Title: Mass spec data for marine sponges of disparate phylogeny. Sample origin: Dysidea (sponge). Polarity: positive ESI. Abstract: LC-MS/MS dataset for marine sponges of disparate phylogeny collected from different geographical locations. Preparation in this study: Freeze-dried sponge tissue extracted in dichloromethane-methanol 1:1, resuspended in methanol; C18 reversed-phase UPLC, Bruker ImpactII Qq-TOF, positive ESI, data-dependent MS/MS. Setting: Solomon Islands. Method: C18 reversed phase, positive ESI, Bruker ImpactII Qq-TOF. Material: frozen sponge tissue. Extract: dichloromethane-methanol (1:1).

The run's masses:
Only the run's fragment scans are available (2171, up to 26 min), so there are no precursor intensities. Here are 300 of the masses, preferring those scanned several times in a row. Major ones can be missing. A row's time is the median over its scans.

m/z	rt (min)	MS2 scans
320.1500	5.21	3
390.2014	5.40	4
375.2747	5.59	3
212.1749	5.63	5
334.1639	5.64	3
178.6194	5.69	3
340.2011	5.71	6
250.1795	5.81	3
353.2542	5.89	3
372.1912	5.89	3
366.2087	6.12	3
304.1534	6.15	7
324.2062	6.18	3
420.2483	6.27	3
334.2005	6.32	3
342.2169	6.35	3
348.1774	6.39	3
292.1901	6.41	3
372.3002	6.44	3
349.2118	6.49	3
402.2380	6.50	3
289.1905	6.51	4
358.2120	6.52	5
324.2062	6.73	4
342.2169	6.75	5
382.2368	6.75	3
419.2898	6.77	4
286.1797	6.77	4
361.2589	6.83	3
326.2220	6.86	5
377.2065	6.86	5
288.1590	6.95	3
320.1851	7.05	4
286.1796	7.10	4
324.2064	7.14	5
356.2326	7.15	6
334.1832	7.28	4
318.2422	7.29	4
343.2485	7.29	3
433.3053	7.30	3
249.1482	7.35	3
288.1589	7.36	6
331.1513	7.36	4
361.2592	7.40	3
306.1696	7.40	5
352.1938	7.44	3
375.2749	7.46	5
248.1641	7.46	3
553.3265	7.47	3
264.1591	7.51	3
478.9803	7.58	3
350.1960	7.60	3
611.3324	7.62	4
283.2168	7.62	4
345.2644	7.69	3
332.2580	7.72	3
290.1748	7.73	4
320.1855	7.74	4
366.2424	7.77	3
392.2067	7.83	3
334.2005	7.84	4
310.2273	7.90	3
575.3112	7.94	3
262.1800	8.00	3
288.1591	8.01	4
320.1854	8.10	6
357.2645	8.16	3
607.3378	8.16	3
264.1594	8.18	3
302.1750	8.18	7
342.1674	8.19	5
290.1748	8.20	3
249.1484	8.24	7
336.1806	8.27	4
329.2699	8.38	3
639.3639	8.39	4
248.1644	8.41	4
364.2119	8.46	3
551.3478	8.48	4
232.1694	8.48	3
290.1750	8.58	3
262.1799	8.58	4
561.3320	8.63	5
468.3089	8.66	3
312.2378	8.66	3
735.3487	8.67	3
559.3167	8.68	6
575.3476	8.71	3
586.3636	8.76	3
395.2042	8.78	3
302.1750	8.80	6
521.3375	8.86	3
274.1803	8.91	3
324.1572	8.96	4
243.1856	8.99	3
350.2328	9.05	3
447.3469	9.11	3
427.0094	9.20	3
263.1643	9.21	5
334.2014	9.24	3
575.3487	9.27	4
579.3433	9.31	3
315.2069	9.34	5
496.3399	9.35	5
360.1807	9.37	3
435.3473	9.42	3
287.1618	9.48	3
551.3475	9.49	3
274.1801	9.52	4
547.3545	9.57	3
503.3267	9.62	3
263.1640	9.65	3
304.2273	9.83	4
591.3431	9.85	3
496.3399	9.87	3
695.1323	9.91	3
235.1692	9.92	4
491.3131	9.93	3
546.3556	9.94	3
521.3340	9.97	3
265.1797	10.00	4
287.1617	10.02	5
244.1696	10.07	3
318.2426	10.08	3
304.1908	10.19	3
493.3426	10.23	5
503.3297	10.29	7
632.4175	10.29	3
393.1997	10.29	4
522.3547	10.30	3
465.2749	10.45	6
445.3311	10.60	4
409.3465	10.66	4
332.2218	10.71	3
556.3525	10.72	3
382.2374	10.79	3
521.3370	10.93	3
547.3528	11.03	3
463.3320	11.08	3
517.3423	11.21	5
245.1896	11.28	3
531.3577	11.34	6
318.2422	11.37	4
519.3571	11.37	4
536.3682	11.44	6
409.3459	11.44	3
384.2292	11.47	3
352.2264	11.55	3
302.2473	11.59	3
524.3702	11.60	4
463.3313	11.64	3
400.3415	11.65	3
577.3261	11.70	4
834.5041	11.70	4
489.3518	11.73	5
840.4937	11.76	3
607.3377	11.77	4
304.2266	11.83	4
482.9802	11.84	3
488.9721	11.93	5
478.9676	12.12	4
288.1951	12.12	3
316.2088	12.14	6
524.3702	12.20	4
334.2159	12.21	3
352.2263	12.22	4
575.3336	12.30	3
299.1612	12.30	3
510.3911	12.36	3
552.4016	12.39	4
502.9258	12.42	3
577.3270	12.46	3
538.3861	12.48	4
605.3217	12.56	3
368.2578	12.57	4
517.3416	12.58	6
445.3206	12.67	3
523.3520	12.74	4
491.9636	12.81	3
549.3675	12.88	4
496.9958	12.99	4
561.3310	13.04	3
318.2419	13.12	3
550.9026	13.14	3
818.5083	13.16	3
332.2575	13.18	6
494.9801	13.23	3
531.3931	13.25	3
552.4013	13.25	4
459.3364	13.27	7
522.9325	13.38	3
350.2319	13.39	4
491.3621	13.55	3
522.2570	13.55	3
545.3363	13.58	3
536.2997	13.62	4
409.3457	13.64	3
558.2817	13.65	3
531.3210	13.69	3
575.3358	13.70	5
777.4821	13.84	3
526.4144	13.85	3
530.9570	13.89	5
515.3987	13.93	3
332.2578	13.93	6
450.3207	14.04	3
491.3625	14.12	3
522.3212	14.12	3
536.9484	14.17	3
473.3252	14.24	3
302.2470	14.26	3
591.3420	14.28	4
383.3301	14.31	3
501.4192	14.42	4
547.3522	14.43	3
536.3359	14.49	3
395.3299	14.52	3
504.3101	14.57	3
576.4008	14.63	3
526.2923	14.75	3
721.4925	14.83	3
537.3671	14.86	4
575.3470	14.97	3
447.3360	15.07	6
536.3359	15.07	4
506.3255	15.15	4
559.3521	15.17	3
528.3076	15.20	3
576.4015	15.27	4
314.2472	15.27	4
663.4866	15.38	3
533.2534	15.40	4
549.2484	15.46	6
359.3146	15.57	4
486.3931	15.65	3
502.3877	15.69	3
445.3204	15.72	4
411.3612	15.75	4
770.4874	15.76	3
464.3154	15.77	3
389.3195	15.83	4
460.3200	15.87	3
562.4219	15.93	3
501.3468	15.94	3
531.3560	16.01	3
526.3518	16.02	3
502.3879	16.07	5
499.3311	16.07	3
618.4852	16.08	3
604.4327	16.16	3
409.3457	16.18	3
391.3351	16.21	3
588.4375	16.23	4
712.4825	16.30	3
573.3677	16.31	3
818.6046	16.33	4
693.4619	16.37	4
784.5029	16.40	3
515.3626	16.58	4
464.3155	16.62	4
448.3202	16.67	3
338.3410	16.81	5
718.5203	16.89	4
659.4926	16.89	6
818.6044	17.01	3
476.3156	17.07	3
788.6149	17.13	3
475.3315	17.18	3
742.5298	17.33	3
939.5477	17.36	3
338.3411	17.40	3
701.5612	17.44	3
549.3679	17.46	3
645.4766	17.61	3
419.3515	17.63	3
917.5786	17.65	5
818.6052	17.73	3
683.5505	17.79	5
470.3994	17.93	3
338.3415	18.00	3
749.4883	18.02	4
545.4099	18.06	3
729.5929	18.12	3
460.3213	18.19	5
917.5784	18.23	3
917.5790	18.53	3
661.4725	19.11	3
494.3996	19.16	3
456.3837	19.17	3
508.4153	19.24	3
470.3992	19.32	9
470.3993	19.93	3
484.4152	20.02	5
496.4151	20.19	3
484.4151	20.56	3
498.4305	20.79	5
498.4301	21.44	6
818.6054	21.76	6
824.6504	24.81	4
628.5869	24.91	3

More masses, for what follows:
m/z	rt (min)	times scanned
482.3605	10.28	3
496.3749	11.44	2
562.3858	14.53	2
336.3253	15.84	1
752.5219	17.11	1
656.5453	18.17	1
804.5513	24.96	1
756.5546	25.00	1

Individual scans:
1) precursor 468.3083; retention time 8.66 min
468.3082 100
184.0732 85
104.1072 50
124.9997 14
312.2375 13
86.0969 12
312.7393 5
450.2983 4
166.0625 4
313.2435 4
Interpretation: Fragments are those of a lysophosphatidylcholine. Mass fits LPC 14:0, C22H46NO7P, as [M+H]+. Branching and the place of the chain on the backbone are not determined.
Assigned peaks:
m/z 468.3082 C22H47NO7P+ precursor
m/z 450.2983 C22H45NO6P+ loss of H2O
m/z 184.0732 C5H15NO4P+
m/z 166.0625 C5H13NO3P+
m/z 124.9997 C2H6O4P+
m/z 104.1072 C5H14NO+
m/z 86.0969 C5H12N+

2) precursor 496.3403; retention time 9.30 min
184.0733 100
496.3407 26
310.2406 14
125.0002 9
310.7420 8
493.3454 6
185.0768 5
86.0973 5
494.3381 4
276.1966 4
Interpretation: Lipid: LPC 16:0 (C24H50NO7P, [M+H]+). Branching and the place of the chain on the backbone are not determined.
Assigned peaks:
m/z 184.0733 C5H15NO4P+
m/z 125.0002 C2H6O4P+
m/z 86.0973 C5H12N+

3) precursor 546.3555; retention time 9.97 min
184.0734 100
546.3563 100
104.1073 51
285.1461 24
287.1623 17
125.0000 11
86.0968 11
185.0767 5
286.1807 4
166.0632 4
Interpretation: [M+H]+ of LPC 20:3, C28H52NO7P (rule-based lipid annotation). The chain is known only by its carbons and double bonds.
Assigned peaks:
m/z 546.3563 C28H53NO7P+ precursor
m/z 287.1623 C11H28O6P+
m/z 286.1807 C18H24NO2+
m/z 285.1461 C11H26O6P+
m/z 184.0734 C5H15NO4P+
m/z 125.0000 C2H6O4P+
m/z 104.1073 C5H14NO+
m/z 86.0968 C5H12N+

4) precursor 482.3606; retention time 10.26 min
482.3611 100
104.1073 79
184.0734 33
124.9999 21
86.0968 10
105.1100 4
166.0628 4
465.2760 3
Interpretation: Lipid LPC O-16:0 (C24H52NO6P, [M+H]+); chains and positions are not fixed.
Assigned peaks:
m/z 482.3611 C24H53NO6P+ precursor
m/z 184.0734 C5H15NO4P+
m/z 166.0628 C5H13NO3P+
m/z 124.9999 C2H6O4P+
m/z 104.1073 C5H14NO+
m/z 86.0968 C5H12N+

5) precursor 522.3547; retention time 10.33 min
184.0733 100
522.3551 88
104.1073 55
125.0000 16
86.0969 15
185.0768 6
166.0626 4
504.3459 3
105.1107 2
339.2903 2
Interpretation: Lipid: LPC 18:1 (C26H52NO7P, [M+H]+). The chain is known only by its carbons and double bonds.
Assigned peaks:
m/z 522.3551 C26H53NO7P+ precursor
m/z 184.0733 C5H15NO4P+
m/z 125.0000 C2H6O4P+
m/z 104.1073 C5H14NO+
m/z 86.0969 C5H12N+

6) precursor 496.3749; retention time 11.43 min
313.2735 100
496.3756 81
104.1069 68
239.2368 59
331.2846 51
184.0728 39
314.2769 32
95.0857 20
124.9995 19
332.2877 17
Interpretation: A weak lead: LPC O-17:0, C25H54NO6P, [M+H]+.
Assigned peaks:
m/z 496.3756 C25H55NO6P+ precursor
m/z 313.2735 C19H37O3+
m/z 239.2368 C16H31O+
m/z 184.0728 C5H15NO4P+
m/z 124.9995 C2H6O4P+
m/z 104.1069 C5H14NO+
m/z 95.0857 C7H11+

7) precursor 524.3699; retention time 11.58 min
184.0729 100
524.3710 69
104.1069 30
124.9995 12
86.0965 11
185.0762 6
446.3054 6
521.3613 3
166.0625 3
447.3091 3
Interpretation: [M+H]+ of LPC 18:0, C26H54NO7P (rule-based lipid annotation).
Assigned peaks:
m/z 524.3710 C26H55NO7P+ precursor
m/z 184.0729 C5H15NO4P+
m/z 124.9995 C2H6O4P+
m/z 104.1069 C5H14NO+
m/z 86.0965 C5H12N+

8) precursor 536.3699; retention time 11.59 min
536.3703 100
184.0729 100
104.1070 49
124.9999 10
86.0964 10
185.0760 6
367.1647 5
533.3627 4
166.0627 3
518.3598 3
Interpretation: [M+H]+ of LPC 19:1, C27H54NO7P (rule-based lipid annotation). Double-bond position and branching are not determined.
Assigned peaks:
m/z 536.3703 C27H55NO7P+ precursor
m/z 184.0729 C5H15NO4P+
m/z 124.9999 C2H6O4P+
m/z 104.1070 C5H14NO+
m/z 86.0964 C5H12N+

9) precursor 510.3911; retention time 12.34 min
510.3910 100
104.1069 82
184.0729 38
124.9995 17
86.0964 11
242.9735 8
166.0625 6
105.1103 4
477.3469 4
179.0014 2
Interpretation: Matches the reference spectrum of LPC O-18:0: C26H56NO6P, ion [M+H]+. The spectrum gives chain length, not branching or attachment site.
Assigned peaks:
m/z 510.3910 C26H57NO6P+ precursor
m/z 184.0729 C5H15NO4P+
m/z 166.0625 C5H13NO3P+
m/z 124.9995 C2H6O4P+
m/z 104.1069 C5H14NO+
m/z 86.0964 C5H12N+

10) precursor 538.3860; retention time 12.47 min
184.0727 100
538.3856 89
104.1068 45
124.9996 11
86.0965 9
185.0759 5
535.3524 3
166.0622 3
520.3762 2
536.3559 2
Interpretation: LPC 19:0, C27H56NO7P, [M+H]+; lysophosphatidylcholine by its class-specific fragments. Branching and the place of the chain on the backbone are not determined.
Assigned peaks:
m/z 538.3856 C27H57NO7P+ precursor
m/z 184.0727 C5H15NO4P+
m/z 124.9996 C2H6O4P+
m/z 104.1068 C5H14NO+
m/z 86.0965 C5H12N+

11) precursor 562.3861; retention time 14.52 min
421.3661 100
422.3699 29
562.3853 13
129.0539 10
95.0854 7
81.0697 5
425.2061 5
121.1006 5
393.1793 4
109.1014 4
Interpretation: Lipid: LPE 24:2 (C29H56NO7P, [M+H]+).
Assigned peaks:
m/z 562.3853 C29H57NO7P+ precursor
m/z 421.3661 C27H49O3+
m/z 129.0539 C6H9O3+
m/z 95.0854 C7H11+
m/z 81.0697 C6H9+

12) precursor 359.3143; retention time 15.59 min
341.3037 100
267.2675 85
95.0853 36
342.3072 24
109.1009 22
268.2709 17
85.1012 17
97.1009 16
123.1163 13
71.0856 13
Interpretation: Level 3: C21H42O4 | [M+H]+ | MG 18:0 or isomer. Branching and the place of the chain on the backbone are not determined. (monoacylglycerol).
Assigned peaks:
m/z 341.3037 C21H41O3+ loss of H2O
m/z 267.2675 C18H35O+ loss of C3H8O3
m/z 123.1163 C9H15+
m/z 109.1009 C8H13+
m/z 97.1009 C7H13+
m/z 95.0853 C7H11+
m/z 85.1012 C6H13+
m/z 71.0856 C5H11+

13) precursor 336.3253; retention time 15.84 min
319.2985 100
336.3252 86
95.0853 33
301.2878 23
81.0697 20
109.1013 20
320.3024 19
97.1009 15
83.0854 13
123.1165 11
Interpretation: A weak lead: FA 22:2 amide, C22H41NO, [M+H]+.
Assigned peaks:
m/z 336.3252 C22H42NO+ precursor
m/z 319.2985 C22H39O+ loss of NH3
m/z 301.2878 C22H37+ loss of H2O + NH3
m/z 123.1165 C9H15+
m/z 109.1013 C8H13+
m/z 97.1009 C7H13+
m/z 95.0853 C7H11+
m/z 83.0854 C6H11+
m/z 81.0697 C6H9+

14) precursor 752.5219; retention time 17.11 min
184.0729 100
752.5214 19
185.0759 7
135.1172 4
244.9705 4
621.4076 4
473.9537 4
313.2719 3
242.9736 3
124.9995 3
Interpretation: phosphatidylcholine; PC 34:5; C42H74NO8P; [M+H]+. Only the total of carbons and double bonds is known.
Assigned peaks:
m/z 752.5214 C42H75NO8P+ precursor
m/z 184.0729 C5H15NO4P+

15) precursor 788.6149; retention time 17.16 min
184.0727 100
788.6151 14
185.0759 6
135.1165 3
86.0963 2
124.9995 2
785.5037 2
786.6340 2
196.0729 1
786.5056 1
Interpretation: phosphatidylcholine; PC 36:1; C44H86NO8P; [M+H]+. Only the total of carbons and double bonds is known.
Assigned peaks:
m/z 788.6151 C44H87NO8P+ precursor
m/z 184.0727 C5H15NO4P+

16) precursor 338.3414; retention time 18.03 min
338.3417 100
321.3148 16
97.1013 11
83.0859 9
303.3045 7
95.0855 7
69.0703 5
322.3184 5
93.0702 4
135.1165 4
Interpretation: Lipid FA 22:1 amide (C22H43NO, [M+H]+); chains and positions are not fixed.
Assigned peaks:
m/z 338.3417 C22H44NO+ precursor
m/z 321.3148 C22H41O+ loss of NH3
m/z 303.3045 C22H39+ loss of H2O + NH3
m/z 97.1013 C7H13+
m/z 95.0855 C7H11+
m/z 93.0702 C7H9+
m/z 83.0859 C6H11+
m/z 69.0703 C5H9+

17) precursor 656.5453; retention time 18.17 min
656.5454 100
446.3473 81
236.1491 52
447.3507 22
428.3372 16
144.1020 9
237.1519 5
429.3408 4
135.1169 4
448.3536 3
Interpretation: Level 3: DGTS 28:0 | C38H73NO7 | [M+H]+. Sum composition; the individual chains are not resolved.
Assigned peaks:
m/z 656.5454 C38H74NO7+ precursor
m/z 446.3473 C24H48NO6+
m/z 428.3372 C24H46NO5+
m/z 236.1491 C10H22NO5+
m/z 144.1020 C7H14NO2+

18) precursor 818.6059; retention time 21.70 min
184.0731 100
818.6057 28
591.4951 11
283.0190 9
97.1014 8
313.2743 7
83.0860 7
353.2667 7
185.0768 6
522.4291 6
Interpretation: ether phosphatidylcholine; PC O-40:7; C48H84NO7P; [M+H]+.
Assigned peaks:
m/z 818.6057 C48H85NO7P+ precursor
m/z 313.2743 C19H37O3+
m/z 184.0731 C5H15NO4P+
m/z 97.1014 C7H13+
m/z 83.0860 C6H11+

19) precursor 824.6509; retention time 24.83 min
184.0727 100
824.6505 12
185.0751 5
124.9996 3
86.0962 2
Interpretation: Lipid PC O-40:4 (C48H90NO7P, [M+H]+); chains and positions are not fixed.
Assigned peaks:
m/z 824.6505 C48H91NO7P+ precursor
m/z 184.0727 C5H15NO4P+

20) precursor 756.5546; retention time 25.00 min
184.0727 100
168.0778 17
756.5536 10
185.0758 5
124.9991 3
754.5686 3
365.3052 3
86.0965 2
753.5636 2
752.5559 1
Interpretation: Fragments are those of a phosphatidylcholine. Mass fits PC 34:3, C42H78NO8P, as [M+H]+. Only the total of carbons and double bonds is known.
Assigned peaks:
m/z 756.5536 C42H79NO8P+ precursor
m/z 184.0727 C5H15NO4P+
m/z 168.0778 C5H15NO3P+

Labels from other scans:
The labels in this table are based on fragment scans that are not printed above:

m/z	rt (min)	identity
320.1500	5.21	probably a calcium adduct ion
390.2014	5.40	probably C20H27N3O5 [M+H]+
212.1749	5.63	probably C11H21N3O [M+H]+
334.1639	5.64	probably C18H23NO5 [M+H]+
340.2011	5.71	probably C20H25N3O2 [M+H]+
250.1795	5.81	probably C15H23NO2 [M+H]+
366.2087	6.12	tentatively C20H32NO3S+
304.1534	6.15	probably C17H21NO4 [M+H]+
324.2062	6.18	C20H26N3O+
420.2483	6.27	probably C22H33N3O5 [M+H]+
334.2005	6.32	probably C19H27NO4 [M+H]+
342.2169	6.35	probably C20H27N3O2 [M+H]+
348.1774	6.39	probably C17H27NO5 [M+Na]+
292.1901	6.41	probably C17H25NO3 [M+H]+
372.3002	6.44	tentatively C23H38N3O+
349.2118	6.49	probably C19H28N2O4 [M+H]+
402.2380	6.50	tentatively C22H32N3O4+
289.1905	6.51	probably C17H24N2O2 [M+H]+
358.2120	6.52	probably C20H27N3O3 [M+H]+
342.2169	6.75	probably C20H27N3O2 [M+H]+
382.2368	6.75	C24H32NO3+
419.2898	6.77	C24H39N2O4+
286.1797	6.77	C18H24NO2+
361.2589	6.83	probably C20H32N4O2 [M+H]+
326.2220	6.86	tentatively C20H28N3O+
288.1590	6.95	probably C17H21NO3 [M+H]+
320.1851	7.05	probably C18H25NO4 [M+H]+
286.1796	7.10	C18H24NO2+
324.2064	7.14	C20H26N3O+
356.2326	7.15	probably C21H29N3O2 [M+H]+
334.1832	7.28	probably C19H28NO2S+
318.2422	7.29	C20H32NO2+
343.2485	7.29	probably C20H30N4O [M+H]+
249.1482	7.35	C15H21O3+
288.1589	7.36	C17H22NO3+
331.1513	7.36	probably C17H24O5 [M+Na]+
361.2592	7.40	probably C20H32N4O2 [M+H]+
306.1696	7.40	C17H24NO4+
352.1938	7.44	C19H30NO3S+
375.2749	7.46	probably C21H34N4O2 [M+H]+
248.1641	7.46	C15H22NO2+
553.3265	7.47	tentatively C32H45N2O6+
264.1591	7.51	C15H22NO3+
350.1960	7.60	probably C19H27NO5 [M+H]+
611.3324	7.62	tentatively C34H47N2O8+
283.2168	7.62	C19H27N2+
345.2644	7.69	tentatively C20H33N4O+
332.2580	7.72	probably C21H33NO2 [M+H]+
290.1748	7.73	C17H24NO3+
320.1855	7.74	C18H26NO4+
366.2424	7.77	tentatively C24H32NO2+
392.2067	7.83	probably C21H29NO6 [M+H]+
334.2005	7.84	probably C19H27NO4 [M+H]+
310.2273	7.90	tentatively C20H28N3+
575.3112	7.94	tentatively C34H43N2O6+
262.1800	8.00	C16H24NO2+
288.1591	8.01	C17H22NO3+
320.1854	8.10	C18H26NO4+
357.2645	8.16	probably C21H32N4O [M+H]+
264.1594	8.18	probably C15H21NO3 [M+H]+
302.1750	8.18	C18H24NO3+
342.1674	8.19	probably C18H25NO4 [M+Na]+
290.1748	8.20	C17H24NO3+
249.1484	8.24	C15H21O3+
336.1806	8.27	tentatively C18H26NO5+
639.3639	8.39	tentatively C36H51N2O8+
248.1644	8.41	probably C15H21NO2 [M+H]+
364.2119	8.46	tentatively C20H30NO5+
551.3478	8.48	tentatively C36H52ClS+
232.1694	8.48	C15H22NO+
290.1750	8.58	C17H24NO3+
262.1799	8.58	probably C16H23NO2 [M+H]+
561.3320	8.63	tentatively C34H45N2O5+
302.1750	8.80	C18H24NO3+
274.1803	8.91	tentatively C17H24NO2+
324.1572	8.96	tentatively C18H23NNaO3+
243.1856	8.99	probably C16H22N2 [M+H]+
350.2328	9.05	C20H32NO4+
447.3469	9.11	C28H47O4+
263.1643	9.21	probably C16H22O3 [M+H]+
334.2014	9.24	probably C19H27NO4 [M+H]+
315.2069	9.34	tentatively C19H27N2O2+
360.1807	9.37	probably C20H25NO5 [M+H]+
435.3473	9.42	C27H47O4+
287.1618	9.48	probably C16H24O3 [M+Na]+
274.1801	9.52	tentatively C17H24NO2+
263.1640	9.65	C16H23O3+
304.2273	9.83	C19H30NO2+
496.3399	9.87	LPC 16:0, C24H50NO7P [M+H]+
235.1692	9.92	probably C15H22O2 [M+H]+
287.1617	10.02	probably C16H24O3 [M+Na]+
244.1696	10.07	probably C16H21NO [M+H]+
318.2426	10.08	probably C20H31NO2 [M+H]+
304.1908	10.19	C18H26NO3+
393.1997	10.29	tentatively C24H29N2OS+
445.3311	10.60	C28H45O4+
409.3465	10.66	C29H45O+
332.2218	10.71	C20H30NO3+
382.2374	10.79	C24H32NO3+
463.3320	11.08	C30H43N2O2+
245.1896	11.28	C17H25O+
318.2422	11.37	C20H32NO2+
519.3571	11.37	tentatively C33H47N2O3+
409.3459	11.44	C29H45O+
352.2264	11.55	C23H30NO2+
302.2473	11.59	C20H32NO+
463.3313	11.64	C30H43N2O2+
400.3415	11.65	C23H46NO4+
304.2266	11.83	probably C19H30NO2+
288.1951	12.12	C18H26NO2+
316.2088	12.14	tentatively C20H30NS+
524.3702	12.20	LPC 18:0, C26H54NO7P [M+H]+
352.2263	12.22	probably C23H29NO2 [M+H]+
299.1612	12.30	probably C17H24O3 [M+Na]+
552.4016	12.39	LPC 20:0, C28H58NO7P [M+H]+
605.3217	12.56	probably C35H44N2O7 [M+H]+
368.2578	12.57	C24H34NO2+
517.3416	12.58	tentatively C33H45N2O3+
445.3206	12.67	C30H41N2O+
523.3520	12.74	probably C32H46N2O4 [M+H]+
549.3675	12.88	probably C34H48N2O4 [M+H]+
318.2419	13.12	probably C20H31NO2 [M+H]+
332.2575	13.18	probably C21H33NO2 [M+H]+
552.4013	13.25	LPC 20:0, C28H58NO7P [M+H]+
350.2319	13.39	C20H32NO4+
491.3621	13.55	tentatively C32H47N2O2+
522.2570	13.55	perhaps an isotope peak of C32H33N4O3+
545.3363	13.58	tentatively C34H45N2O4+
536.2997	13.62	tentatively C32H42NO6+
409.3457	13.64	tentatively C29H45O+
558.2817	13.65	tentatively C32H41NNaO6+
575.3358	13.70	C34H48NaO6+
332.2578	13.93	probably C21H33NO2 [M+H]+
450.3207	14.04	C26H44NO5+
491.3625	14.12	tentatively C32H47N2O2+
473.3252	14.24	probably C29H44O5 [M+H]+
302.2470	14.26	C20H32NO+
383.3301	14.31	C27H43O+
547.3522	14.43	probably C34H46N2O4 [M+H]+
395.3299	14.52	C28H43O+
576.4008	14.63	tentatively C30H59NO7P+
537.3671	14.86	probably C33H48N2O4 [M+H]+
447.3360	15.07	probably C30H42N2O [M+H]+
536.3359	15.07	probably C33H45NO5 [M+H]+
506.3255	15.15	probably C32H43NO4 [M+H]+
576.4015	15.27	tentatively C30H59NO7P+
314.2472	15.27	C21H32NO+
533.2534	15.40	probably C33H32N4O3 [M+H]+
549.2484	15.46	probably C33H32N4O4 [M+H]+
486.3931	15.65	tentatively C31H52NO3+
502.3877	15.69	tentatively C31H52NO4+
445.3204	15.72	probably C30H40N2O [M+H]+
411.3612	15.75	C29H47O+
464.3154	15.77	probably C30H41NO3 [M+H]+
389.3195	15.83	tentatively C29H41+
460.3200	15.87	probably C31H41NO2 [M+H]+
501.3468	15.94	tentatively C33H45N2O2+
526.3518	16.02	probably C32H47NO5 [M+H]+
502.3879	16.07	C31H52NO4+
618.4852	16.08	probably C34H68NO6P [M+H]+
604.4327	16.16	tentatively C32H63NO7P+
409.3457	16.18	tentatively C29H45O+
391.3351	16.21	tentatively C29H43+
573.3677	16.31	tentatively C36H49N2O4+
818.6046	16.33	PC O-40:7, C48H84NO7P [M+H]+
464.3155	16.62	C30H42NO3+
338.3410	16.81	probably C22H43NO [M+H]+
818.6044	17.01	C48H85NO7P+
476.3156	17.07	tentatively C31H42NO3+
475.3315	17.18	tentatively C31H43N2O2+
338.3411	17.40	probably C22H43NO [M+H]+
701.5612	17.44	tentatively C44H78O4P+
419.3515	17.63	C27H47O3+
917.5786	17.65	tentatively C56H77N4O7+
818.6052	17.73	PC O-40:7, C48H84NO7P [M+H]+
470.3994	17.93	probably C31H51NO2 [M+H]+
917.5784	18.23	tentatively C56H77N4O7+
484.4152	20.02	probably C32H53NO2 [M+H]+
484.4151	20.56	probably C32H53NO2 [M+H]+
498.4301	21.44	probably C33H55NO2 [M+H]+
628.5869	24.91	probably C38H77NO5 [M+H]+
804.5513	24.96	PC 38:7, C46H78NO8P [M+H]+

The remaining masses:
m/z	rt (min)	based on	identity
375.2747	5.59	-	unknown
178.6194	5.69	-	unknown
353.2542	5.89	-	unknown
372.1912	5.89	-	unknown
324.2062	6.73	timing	probably [M+H-H2O]+ of the molecule that gives 342.2169 (C20H27N3O2)
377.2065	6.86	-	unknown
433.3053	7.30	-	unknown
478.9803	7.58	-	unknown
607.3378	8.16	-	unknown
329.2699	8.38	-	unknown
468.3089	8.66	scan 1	LPC 14:0, C22H46NO7P [M+H]+
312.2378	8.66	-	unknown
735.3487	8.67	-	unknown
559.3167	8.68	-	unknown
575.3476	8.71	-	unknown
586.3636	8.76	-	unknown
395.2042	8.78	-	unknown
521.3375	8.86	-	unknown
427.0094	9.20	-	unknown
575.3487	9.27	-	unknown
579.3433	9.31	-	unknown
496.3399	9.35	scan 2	LPC 16:0, C24H50NO7P [M+H]+
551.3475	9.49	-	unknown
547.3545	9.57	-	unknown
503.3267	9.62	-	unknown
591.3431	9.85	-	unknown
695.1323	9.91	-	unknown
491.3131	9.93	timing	probably [2M+Na]+ of the molecule that gives 235.1692 (C15H22O2)
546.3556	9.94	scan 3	LPC 20:3, C28H52NO7P [M+H]+
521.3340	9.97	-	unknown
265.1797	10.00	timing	probably [M+H]+ of the molecule that gives 287.1617 (C16H24O3)
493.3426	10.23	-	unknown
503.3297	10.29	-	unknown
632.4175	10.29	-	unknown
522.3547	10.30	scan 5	LPC 18:1, C26H52NO7P [M+H]+
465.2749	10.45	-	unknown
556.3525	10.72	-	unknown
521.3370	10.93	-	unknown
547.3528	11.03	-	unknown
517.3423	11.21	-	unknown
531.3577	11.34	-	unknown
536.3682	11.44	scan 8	LPC 19:1, C27H54NO7P [M+H]+
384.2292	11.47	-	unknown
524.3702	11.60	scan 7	LPC 18:0, C26H54NO7P [M+H]+
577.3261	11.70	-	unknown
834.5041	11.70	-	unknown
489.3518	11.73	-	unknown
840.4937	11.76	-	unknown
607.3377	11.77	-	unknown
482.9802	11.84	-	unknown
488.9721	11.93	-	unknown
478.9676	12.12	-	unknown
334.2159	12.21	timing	probably [M+H-H2O]+ of the molecule that gives 352.2263 (C23H29NO2)
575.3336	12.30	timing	probably [2M+Na]+ of the molecule that gives 299.1612 (C17H24O3)
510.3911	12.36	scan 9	putatively LPC O-18:0, C26H56NO6P [M+H]+
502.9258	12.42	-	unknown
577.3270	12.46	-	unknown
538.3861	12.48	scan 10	LPC 19:0, C27H56NO7P [M+H]+
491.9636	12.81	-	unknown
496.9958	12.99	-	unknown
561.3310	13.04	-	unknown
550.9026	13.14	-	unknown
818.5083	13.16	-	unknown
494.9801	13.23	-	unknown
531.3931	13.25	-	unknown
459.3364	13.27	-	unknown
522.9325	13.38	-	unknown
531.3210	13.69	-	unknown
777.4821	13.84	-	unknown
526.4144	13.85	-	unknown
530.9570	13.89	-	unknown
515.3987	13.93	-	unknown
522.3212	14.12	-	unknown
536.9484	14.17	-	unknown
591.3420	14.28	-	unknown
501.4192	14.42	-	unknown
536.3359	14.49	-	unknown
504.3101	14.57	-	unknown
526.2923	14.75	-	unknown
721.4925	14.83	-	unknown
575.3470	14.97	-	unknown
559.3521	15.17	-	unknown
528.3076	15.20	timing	probably [M+Na]+ of the molecule that gives 506.3255 (C32H43NO4)
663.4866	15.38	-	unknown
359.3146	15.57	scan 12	tentatively MG 18:0 or an isomer, C21H42O4 [M+H]+
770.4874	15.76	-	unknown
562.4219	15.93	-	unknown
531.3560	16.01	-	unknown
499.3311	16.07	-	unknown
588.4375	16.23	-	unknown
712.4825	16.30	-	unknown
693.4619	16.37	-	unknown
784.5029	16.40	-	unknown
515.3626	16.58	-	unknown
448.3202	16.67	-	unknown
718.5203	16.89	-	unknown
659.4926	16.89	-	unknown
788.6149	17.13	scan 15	PC 36:1, C44H86NO8P [M+H]+
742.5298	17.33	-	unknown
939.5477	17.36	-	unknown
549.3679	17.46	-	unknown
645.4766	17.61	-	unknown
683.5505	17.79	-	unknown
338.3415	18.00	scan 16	FA 22:1 amide, C22H43NO [M+H]+, usually a lab contaminant
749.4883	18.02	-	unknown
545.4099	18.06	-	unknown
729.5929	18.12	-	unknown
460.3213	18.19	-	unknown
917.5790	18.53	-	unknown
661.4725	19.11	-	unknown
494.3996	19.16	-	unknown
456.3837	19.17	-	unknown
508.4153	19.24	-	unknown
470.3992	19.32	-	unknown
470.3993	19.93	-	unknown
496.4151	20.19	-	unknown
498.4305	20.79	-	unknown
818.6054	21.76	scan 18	PC O-40:7, C48H84NO7P [M+H]+
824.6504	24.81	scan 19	PC O-40:4, C48H90NO7P [M+H]+
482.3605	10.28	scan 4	LPC O-16:0, C24H52NO6P [M+H]+
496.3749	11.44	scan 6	tentatively LPC O-17:0, C25H54NO6P [M+H]+
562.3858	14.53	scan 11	LPE 24:2, C29H56NO7P [M+H]+
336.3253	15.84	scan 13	tentatively FA 22:2 amide, C22H41NO [M+H]+, usually a lab contaminant
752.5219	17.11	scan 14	PC 34:5, C42H74NO8P [M+H]+
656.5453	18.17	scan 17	DGTS 28:0, C38H73NO7 [M+H]+
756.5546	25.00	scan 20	PC 34:3, C42H78NO8P [M+H]+

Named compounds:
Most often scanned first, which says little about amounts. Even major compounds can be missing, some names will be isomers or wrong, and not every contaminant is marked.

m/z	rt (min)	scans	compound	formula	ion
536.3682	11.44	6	LPC 19:1	C27H54NO7P	[M+H]+
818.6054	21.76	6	PC O-40:7	C48H84NO7P	[M+H]+
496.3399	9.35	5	LPC 16:0	C24H50NO7P	[M+H]+
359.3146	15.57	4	tentatively MG 18:0 or an isomer	C21H42O4	[M+H]+
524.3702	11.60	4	LPC 18:0	C26H54NO7P	[M+H]+
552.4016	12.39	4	LPC 20:0	C28H58NO7P	[M+H]+
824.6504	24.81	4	PC O-40:4	C48H90NO7P	[M+H]+
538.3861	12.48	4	LPC 19:0	C27H56NO7P	[M+H]+
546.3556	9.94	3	LPC 20:3	C28H52NO7P	[M+H]+
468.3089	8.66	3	LPC 14:0	C22H46NO7P	[M+H]+
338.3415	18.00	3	FA 22:1 amide, usually a lab contaminant	C22H43NO	[M+H]+
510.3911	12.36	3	putatively LPC O-18:0	C26H56NO6P	[M+H]+
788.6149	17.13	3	PC 36:1	C44H86NO8P	[M+H]+
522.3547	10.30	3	LPC 18:1	C26H52NO7P	[M+H]+
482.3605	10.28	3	LPC O-16:0	C24H52NO6P	[M+H]+
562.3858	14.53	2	LPE 24:2	C29H56NO7P	[M+H]+
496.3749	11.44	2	tentatively LPC O-17:0	C25H54NO6P	[M+H]+
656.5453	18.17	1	DGTS 28:0	C38H73NO7	[M+H]+
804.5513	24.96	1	PC 38:7	C46H78NO8P	[M+H]+
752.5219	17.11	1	PC 34:5	C42H74NO8P	[M+H]+
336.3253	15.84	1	tentatively FA 22:2 amide, usually a lab contaminant	C22H41NO	[M+H]+
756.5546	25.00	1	PC 34:3	C42H78NO8P	[M+H]+